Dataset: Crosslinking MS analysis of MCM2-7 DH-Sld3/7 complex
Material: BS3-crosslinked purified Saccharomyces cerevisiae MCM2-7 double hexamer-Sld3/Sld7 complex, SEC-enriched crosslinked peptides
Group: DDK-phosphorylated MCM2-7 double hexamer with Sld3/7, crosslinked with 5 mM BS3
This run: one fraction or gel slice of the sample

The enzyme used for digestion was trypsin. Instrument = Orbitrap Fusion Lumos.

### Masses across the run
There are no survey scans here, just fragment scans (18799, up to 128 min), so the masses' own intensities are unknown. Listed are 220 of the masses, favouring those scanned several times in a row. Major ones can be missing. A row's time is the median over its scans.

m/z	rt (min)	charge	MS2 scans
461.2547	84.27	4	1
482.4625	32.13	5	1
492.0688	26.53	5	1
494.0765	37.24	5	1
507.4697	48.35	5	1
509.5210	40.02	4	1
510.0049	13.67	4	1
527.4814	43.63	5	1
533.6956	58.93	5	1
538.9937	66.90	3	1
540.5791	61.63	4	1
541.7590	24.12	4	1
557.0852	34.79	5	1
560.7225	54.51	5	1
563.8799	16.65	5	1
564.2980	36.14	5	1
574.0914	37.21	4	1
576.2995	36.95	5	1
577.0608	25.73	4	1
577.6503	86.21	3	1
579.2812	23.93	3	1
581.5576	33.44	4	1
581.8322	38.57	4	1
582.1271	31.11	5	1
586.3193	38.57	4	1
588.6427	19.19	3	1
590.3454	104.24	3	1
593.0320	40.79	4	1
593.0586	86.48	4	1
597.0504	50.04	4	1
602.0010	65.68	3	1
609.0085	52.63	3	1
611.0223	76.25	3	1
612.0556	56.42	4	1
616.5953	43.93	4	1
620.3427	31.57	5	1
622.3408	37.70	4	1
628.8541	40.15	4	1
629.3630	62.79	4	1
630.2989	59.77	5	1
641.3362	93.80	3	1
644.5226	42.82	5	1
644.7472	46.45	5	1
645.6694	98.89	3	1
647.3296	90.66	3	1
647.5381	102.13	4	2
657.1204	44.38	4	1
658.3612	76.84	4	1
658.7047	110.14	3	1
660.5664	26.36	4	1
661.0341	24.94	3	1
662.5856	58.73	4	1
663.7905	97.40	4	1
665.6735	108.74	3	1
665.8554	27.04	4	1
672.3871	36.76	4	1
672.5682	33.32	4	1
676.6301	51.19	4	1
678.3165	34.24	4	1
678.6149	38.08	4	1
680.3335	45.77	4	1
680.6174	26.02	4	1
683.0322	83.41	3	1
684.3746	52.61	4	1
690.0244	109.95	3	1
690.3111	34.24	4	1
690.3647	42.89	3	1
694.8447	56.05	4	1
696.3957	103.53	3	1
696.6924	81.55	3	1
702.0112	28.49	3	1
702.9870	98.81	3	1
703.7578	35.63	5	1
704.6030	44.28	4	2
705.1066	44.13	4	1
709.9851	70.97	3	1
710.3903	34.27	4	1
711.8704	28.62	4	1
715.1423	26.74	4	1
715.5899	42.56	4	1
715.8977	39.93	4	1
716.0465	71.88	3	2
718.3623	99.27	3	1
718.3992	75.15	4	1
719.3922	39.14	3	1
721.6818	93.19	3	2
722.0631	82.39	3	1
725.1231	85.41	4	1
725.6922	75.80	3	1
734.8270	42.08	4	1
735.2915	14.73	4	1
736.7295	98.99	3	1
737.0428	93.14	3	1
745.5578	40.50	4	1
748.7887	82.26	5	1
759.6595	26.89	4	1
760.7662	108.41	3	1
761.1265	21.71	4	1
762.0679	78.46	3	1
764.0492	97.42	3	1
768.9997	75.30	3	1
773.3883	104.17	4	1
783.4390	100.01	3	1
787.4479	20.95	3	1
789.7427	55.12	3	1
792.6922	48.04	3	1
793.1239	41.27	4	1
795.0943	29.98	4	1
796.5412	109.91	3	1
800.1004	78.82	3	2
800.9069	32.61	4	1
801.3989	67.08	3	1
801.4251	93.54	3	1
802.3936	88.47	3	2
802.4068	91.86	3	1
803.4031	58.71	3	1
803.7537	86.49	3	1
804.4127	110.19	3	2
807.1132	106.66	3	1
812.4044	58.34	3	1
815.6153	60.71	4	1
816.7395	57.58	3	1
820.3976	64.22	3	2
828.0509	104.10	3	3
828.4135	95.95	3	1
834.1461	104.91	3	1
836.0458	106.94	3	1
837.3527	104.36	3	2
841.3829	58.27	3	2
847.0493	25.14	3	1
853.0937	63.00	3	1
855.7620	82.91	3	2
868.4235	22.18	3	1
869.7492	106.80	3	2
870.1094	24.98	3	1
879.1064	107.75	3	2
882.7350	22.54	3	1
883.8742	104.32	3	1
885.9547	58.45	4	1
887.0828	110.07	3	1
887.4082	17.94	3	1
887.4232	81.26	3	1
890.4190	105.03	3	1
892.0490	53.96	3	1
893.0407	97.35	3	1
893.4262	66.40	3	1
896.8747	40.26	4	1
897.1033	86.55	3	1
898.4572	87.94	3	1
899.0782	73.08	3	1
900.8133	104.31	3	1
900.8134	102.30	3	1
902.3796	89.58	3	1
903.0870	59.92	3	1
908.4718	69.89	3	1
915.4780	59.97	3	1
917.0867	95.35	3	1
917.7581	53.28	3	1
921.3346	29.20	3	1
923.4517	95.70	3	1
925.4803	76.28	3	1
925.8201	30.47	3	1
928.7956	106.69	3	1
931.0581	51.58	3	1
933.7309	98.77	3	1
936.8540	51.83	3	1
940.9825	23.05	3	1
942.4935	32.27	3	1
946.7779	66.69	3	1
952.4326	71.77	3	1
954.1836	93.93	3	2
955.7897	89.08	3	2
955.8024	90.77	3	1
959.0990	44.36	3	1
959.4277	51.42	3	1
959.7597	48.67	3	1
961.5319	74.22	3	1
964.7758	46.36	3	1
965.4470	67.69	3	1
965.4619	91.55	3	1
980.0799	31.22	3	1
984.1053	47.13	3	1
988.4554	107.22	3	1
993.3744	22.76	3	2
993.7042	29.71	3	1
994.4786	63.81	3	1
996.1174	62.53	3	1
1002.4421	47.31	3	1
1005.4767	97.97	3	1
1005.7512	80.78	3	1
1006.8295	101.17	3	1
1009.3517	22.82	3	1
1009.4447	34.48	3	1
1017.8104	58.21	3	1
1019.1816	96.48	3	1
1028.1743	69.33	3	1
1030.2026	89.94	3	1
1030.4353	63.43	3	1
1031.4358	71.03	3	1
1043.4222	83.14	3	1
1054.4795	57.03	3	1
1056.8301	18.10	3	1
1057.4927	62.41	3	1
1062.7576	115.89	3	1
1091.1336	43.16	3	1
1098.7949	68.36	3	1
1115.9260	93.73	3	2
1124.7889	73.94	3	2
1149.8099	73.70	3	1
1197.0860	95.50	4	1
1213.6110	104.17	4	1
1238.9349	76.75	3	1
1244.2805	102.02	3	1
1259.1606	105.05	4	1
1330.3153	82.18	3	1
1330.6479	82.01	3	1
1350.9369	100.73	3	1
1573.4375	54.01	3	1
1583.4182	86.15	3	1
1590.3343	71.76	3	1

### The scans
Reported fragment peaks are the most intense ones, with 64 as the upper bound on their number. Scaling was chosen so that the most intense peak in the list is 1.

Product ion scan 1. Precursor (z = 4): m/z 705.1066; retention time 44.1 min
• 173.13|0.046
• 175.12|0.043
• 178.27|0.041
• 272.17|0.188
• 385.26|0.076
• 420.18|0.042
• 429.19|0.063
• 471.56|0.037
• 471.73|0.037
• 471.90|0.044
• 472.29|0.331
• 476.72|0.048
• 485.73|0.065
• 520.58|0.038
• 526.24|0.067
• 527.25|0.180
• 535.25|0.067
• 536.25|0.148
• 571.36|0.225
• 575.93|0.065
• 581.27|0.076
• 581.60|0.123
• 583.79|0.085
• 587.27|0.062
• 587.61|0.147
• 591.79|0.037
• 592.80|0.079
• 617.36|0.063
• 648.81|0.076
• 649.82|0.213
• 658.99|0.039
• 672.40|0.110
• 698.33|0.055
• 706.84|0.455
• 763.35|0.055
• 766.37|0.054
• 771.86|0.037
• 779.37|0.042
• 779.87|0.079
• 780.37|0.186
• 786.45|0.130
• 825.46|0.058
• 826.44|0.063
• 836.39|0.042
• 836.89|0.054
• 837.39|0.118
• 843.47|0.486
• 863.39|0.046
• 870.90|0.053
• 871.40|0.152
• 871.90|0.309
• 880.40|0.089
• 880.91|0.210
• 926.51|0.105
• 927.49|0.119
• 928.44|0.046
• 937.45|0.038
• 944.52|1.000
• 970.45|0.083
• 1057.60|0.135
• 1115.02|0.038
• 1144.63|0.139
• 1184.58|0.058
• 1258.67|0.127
Best match: NC[Carbamidomethyl]RHTTSITINNFNSITGNTVSLPR (0.99)
Source protein: Minichromosome maintenance protein 5 (MCM5, P29496)
Labelled peaks: 944.52 (y9); 843.47 (y8); 706.84 (b12^2+); 472.29 (y4); 871.90 (b15-H2O^2+); 571.36 (y5); 649.82 (b11^2+); 880.91 (b15^2+); 272.17 (y2); 780.37 (b13^2+); 527.25 (b9-H2O^2+); 536.25 (b9^2+); 587.61 (b15^3+); 1144.63 (y11); 1057.60 (y10); 786.45 (y7); 1258.67 (y12); 927.49 (y9-NH3); 837.39 (b14^2+); 672.40 (y6); 926.51 (y9-H2O); 583.79 (b10-H2O^2+); 970.45 (b8); 592.80 (b10^2+); 385.26 (y3); 485.73 (b8^2+); 826.44 (y8-NH3); 429.19 (b7^2+); 825.46 (y8-H2O); 1184.58 (b10); 698.33 (b12-NH3^2+); 476.72 (b8-H2O^2+); 928.44 (b16-H2O^2+); 471.90 (b12^3+ 13C); 175.12 (y1); 420.18 (b7-H2O^2+); 658.99 (b17^3+); 937.45 (b16^2+); 520.58 (b13^3+); 1115.02 (b20-H2O^2+); 771.86 (b13-NH3^2+); 471.56 (b12^3+)

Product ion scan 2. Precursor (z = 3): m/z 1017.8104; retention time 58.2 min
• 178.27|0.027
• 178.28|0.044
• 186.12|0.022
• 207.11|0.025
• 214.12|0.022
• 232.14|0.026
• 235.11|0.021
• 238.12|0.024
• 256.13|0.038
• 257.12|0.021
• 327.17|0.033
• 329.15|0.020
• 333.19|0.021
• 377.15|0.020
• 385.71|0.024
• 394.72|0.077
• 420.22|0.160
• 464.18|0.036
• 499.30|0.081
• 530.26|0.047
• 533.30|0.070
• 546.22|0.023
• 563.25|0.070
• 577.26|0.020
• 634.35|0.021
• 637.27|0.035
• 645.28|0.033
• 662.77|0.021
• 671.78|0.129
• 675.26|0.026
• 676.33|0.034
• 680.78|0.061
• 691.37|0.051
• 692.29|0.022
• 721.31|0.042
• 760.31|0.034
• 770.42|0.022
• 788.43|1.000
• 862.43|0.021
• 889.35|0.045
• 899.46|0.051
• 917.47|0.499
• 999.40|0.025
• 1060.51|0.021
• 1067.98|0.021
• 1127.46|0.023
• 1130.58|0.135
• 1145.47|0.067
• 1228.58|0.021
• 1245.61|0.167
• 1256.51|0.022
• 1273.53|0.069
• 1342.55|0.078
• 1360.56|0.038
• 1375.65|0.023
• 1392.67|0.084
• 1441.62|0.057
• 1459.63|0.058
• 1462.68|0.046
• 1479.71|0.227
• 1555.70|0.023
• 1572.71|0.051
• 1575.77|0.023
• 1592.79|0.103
Best match: VSSAGQDDEQQQSVISFDNVEPGTISTGR (0.99)
Source protein: DNA replication licensing factor MCM3 (MCM3, P24279)
Labelled peaks: 788.43 (y8); 917.47 (y9); 1479.71 (y14); 1245.61 (y12); 420.22 (y4); 1130.58 (y11); 1592.79 (y15); 1392.67 (y13); 1342.55 (b13-H2O); 394.72 (y8^2+); 533.30 (y5); 1273.53 (b12); 1145.47 (b11); 1459.63 (b14); 1441.62 (b14-H2O); 899.46 (y9-H2O); 691.37 (y7); 1572.71 (b15); 530.26 (b6); 1462.68 (y14-NH3); 889.35 (b9); 1360.56 (b13); 256.13 (b3-H2O); 464.18 (internal-SFDN); 760.31 (b8); 645.28 (b7); 327.17 (b4-H2O); 232.14 (y2); 207.11 (internal-SF-CO); 999.40 (b10-H2O); 385.71 (y8-H2O^2+); 1375.65 (y13-NH3); 1575.77 (y15-NH3); 1127.46 (b11-H2O); 1555.70 (b15-NH3); 186.12 (internal-NV-CO); 214.12 (internal-NV); 1256.51 (b12-NH3); 770.42 (y8-H2O); 257.12 (internal-QQ); 235.11 (internal-SF); 1228.58 (y12-NH3); 333.19 (y3); 634.35 (y6); 377.15 (internal-FDN); 329.15 (internal-DNV)

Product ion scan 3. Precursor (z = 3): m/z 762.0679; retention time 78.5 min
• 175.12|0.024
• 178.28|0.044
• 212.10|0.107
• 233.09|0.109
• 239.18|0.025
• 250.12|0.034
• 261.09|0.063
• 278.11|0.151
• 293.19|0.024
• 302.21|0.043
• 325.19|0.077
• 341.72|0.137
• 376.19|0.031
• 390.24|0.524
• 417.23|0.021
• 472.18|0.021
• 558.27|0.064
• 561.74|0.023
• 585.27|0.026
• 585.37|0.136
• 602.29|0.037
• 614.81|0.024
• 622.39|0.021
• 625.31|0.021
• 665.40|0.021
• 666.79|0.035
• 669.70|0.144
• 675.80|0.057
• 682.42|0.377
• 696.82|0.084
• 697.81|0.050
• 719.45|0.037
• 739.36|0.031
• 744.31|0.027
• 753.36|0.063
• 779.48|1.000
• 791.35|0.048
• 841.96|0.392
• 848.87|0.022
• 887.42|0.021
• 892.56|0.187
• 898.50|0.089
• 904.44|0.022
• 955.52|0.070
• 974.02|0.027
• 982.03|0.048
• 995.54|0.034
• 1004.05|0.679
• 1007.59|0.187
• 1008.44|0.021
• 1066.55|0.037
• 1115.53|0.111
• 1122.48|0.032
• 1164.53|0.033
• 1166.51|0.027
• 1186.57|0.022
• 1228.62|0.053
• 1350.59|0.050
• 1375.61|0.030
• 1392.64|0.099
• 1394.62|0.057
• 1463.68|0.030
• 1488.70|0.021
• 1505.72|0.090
Best match: YNPNLPVTENIDLPPPLLSR with a sodium ion in place of a proton (+21.982 Da); the site is not settled (0.90)
Source protein: DNA replication licensing factor MCM4 (MCM4, P30665)
Labelled peaks: 779.48 (y7); 1004.05 (y18^2+); 390.24 (y7^2+); 841.96 (y15^2+); 682.42 (y6); 892.56 (y8); 1007.59 (y9); 278.11 (b2); 669.70 (y18^3+); 341.72 (y6^2+); 585.37 (y5); 212.10 (internal-NP); 1392.64 (b12); 1505.72 (b13); 898.50 (y16^2+); 325.19 (internal-PNL); 955.52 (y17^2+); 261.09 (b2-NH3); 602.29 (b5); 995.54 (y18-NH3^2+); 250.12 (a2); 1164.53 (b10); 1375.61 (b12-NH3); 585.27 (b5-NH3); 175.12 (y1); 293.19 (y5^2+); 472.18 (b4-NH3); 665.40 (y6-NH3); 1488.70 (b13-NH3)

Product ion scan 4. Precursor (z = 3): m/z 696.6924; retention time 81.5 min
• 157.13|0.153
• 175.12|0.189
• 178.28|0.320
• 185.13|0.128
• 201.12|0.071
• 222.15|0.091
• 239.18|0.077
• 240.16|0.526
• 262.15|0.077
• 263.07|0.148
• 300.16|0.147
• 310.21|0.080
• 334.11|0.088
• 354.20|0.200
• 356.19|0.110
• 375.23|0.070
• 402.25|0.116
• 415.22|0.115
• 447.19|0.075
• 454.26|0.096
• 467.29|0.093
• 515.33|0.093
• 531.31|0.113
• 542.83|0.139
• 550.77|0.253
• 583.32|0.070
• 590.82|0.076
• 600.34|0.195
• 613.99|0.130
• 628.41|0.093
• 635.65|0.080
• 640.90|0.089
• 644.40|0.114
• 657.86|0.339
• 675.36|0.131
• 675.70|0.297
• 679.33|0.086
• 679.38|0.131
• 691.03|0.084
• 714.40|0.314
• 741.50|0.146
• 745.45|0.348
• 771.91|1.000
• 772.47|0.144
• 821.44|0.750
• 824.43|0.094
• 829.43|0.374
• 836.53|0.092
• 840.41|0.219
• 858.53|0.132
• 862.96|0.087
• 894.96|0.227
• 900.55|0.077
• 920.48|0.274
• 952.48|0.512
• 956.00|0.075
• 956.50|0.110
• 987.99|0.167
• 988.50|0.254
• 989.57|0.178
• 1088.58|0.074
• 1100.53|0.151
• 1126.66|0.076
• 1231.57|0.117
Best match: LADM[Oxidation]VDIDDVEEALRLVR (0.99)
Source protein: DNA replication licensing factor MCM7 (MCM7, P38132)
Labelled peaks: 771.91 (y13^2+); 821.44 (y14^2+); 952.48 (y16^2+); 657.86 (y11^2+); 714.40 (y12^2+); 675.70 (p-CH4SO^3+ 13C); 920.48 (y16-CH4SO^2+); 988.50 (y17^2+ 13C); 894.96 (y15^2+); 600.34 (y10^2+); 175.12 (y1); 987.99 (y17^2+); 157.13 (a2); 300.16 (b3); 542.83 (y9^2+); 675.36 (p-CH4SO^3+); 185.13 (b2); 956.50 (y17-CH4SO^2+ 13C); 334.11 (internal-ADM[Oxidation]); 862.96 (y15-CH4SO^2+); 447.19 (b4); 956.00 (y17-CH4SO^2+)

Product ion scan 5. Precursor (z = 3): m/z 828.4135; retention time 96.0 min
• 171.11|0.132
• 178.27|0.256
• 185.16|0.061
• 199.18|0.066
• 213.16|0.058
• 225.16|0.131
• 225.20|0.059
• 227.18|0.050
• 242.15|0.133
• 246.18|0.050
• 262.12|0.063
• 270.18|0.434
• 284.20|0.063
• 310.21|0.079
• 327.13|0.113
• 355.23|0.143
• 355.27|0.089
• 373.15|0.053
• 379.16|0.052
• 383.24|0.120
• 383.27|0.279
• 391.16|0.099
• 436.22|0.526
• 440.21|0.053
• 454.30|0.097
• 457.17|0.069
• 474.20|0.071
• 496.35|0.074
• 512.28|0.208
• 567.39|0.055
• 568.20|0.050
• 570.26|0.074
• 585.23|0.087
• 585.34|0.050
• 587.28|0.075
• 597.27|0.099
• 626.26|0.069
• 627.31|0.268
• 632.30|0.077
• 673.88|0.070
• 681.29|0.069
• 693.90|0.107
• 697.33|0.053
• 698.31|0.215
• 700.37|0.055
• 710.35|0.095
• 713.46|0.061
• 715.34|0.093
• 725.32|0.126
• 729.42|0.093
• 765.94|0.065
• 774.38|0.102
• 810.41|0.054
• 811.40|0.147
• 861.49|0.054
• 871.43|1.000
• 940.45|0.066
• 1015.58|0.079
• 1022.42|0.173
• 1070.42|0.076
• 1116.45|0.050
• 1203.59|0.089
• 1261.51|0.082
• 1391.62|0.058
Best match: GLVLIAFSQYLQQC[Trioxidation]PFDEHVK (0.90)
Source protein: Albumin (ALB, P02769, Bos taurus), a common contaminant
Labelled peaks: 871.43 (y7); 436.22 (y7^2+); 270.18 (b3); 383.27 (b4); 627.31 (y5); 512.28 (y4); 1022.42 (y8); 242.15 (internal-LQ); 171.11 (b2); 725.32 (internal-PFDEHV); 383.24 (y3); 774.38 (y6); 355.27 (a4); 1261.51 (y10-NH3); 496.35 (b5); 626.26 (internal-PFDEH); 199.18 (internal-LI-CO); 185.16 (internal-LV-CO); 213.16 (internal-LV); 1391.62 (y11); 567.39 (b6); 379.16 (internal-SQY); 246.18 (y2); 227.18 (internal-LI)

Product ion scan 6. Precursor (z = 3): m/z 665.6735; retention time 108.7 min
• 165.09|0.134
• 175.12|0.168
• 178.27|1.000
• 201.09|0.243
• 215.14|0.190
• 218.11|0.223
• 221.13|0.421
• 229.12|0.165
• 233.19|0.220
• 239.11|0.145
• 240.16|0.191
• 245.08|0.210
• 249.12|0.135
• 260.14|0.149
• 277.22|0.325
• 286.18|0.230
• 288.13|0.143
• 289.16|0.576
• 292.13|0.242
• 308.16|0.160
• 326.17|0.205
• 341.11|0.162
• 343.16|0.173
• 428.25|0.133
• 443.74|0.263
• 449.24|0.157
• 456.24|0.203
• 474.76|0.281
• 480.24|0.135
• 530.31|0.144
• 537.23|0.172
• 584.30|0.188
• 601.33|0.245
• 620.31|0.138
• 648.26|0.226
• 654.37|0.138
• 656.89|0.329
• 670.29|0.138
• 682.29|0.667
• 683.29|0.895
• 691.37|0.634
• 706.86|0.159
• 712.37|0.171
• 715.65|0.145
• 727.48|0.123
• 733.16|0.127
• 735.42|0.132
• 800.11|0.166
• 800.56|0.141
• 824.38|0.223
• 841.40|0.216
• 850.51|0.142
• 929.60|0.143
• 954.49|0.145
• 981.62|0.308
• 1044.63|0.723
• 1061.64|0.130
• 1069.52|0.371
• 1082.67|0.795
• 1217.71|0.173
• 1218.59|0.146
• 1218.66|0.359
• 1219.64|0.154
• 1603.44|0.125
Best match: LDNLQQEIDFLTALYQA (0.90)
Labelled peaks: 1069.52 (b9); 201.09 (y2-NH3); 824.38 (b7-NH3); 218.11 (y2); 841.40 (b7); 456.24 (b4); 584.30 (b5); 343.16 (b3); 712.37 (b6); 229.12 (b2); 954.49 (b8); 428.25 (a4)

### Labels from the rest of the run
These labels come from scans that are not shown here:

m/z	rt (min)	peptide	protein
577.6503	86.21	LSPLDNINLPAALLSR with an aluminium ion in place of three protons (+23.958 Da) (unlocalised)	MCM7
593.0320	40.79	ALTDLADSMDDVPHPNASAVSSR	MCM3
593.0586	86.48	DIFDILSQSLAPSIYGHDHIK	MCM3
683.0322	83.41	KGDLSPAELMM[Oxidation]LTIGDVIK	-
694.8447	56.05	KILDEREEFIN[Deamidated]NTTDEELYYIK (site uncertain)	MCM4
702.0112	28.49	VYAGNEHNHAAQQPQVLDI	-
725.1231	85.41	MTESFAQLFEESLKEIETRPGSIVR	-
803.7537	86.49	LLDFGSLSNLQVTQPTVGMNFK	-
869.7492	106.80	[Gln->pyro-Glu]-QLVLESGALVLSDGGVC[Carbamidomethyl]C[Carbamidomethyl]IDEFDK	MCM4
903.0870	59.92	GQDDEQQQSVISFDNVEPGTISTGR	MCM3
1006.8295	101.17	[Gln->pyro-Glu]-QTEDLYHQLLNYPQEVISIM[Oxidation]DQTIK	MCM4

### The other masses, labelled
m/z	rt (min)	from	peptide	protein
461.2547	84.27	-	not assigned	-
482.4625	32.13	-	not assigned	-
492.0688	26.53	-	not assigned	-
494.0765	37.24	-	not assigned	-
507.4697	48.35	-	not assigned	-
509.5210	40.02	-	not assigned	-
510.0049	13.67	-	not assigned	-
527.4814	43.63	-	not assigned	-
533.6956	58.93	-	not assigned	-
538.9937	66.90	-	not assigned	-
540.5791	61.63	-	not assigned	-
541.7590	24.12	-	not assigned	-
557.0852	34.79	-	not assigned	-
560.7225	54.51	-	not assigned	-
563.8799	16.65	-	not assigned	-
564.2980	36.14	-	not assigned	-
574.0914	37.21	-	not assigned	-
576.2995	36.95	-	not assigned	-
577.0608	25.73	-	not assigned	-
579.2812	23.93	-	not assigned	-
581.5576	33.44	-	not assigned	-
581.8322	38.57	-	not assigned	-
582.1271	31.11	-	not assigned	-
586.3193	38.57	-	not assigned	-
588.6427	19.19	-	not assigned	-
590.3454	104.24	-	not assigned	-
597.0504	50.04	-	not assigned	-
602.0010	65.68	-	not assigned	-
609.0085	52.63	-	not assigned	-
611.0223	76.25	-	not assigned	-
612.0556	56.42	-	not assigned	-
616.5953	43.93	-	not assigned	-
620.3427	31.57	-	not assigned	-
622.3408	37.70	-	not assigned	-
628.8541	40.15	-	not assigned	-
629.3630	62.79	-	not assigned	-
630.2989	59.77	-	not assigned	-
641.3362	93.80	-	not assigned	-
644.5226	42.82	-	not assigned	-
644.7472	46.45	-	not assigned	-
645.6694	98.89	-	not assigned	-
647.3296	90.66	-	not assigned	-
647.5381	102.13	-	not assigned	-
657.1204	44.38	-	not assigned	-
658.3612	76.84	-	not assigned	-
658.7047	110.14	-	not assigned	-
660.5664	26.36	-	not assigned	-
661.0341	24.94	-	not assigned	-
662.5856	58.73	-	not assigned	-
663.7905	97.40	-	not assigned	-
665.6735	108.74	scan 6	LDNLQQEIDFLTALYQA	-
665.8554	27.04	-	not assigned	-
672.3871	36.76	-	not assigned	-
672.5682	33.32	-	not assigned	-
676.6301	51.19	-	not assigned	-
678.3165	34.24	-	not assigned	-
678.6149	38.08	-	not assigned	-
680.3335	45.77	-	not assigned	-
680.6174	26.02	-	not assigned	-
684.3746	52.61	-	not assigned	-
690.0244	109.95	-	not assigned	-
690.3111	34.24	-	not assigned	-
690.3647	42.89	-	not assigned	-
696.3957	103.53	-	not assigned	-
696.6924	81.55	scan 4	LADM[Oxidation]VDIDDVEEALRLVR	MCM7
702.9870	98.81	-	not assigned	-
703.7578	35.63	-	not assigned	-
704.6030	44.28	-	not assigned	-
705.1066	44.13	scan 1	NC[Carbamidomethyl]RHTTSITINNFNSITGNTVSLPR	MCM5
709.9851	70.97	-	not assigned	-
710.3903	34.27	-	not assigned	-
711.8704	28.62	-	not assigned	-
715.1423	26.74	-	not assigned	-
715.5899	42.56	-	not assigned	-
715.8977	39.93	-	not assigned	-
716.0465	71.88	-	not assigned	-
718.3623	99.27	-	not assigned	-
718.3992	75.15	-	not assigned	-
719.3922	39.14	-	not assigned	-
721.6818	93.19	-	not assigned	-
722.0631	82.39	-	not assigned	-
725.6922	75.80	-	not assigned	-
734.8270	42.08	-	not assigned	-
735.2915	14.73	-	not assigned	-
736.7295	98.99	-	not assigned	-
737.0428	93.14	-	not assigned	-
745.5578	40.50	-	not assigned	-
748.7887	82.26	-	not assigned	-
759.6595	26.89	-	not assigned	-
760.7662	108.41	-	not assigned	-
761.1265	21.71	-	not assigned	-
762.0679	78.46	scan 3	YNPNLPVTENIDLPPPLLSR with a sodium ion in place of a proton (+21.982 Da); the site is not settled	MCM4
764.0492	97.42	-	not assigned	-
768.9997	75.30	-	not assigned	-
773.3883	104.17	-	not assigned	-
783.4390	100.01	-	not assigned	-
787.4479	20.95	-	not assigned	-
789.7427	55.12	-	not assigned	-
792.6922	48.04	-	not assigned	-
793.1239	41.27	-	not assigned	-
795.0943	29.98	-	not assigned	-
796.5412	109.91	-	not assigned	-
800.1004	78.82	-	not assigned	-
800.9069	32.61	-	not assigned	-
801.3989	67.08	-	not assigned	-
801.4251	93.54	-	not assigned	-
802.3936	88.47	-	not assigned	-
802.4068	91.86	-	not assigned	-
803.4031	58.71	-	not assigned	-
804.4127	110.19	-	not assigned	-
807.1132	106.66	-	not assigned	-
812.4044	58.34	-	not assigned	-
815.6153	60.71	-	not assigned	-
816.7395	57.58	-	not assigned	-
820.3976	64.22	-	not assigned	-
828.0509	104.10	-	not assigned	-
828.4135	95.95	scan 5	GLVLIAFSQYLQQC[Trioxidation]PFDEHVK	ALB of Bos taurus, a contaminant
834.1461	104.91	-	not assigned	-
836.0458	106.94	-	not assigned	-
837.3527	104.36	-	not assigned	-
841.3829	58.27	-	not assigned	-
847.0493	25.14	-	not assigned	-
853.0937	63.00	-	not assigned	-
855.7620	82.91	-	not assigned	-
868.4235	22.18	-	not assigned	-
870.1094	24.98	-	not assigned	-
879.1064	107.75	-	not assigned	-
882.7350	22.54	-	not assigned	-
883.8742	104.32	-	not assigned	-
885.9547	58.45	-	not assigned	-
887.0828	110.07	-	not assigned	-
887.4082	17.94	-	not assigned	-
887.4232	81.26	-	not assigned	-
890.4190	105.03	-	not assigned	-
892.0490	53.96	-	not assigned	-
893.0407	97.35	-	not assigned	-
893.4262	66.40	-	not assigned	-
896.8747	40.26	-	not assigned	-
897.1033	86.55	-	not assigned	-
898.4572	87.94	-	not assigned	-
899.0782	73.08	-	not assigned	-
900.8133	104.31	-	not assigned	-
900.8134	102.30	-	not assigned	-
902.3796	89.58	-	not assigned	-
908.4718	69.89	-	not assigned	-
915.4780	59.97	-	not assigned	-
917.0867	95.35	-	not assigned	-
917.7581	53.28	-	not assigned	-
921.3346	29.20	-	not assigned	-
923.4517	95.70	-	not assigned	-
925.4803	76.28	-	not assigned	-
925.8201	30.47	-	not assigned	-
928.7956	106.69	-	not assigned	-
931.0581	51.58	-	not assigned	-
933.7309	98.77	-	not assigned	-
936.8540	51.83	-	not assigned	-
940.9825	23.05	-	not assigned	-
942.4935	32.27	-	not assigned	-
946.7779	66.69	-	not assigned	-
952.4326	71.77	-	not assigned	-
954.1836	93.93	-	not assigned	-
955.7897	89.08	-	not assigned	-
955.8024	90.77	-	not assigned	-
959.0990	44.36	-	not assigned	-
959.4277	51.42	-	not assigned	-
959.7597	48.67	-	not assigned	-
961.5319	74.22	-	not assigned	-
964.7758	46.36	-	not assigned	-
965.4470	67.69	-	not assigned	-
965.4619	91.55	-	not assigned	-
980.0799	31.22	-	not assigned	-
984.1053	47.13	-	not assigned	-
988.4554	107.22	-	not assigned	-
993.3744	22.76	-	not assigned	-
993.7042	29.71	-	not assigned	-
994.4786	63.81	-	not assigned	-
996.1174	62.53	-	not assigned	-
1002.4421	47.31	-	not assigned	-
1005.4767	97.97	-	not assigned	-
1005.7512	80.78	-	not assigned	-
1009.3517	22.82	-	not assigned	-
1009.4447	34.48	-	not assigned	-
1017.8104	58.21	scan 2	VSSAGQDDEQQQSVISFDNVEPGTISTGR	MCM3
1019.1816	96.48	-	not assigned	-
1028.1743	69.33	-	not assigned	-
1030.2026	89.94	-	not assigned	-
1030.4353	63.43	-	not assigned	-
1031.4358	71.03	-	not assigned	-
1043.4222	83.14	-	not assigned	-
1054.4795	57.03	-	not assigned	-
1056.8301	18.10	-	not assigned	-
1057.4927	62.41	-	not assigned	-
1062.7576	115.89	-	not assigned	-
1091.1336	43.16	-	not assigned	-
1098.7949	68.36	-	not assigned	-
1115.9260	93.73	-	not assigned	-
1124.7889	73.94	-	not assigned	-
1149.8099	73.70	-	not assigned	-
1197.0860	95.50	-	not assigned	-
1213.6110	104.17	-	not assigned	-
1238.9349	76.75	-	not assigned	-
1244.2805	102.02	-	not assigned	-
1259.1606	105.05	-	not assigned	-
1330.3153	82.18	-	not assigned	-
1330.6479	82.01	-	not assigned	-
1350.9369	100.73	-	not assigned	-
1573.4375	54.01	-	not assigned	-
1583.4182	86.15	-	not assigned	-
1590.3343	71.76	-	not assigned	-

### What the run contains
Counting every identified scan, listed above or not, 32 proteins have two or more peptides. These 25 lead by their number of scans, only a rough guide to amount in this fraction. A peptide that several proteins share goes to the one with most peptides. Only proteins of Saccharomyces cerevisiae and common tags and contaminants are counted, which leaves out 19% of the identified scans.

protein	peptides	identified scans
DNA replication licensing factor MCM3 (MCM3, P24279)	80	386
DNA replication licensing factor MCM2 (MCM2, P29469)	55	317
DNA replication licensing factor MCM7 (MCM7, P38132)	57	258
Minichromosome maintenance protein 5 (MCM5, P29496)	45	250
DNA replication licensing factor MCM6 (MCM6, P53091)	56	196
DNA replication licensing factor MCM4 (MCM4, P30665)	43	193
Albumin (ALB, P02769, Bos taurus), a common contaminant	36	123
DNA replication regulator SLD3 (SLD3, P53135)	27	46
Mitochondrial morphogenesis protein SLD7 (SLD7, Q08457)	15	35
Protease 1 (P15636, Achromobacter lyticus), a common contaminant	17	25
Cell division control protein 45 (CDC45, Q08032)	14	24
Heat shock protein SSA1 (SSA1, P10591)	8	9
Cell division control protein 7 (CDC7, P06243)	7	9
DDK kinase regulatory subunit DBF4 (DBF4, P32325)	4	5
E3 ubiquitin-protein ligase TOM1 (TOM1, Q03280)	4	4
Origin recognition complex subunit 4 (ORC4, P54791)	4	4
6-phosphofructo-2-kinase 1 (PFK26, P40433)	3	3
3-isopropylmalate dehydratase (LEU1, P07264)	3	3
Serine/threonine-protein kinase MEC1 (MEC1, P38111)	3	3
Heat shock protein SSA2 (SSA2, P10592)	3	3
Enolase 1 (ENO1, P00924)	2	3
Origin recognition complex subunit 1 (ORC1, P54784)	2	3
Ribosome-associated molecular chaperone SSB2 (SSB2, P40150) (or a close relative)	2	2
Small ribosomal subunit protein uS3 (RPS3, P05750)	2	2
Heat shock protein 26 (HSP26, P15992)	2	2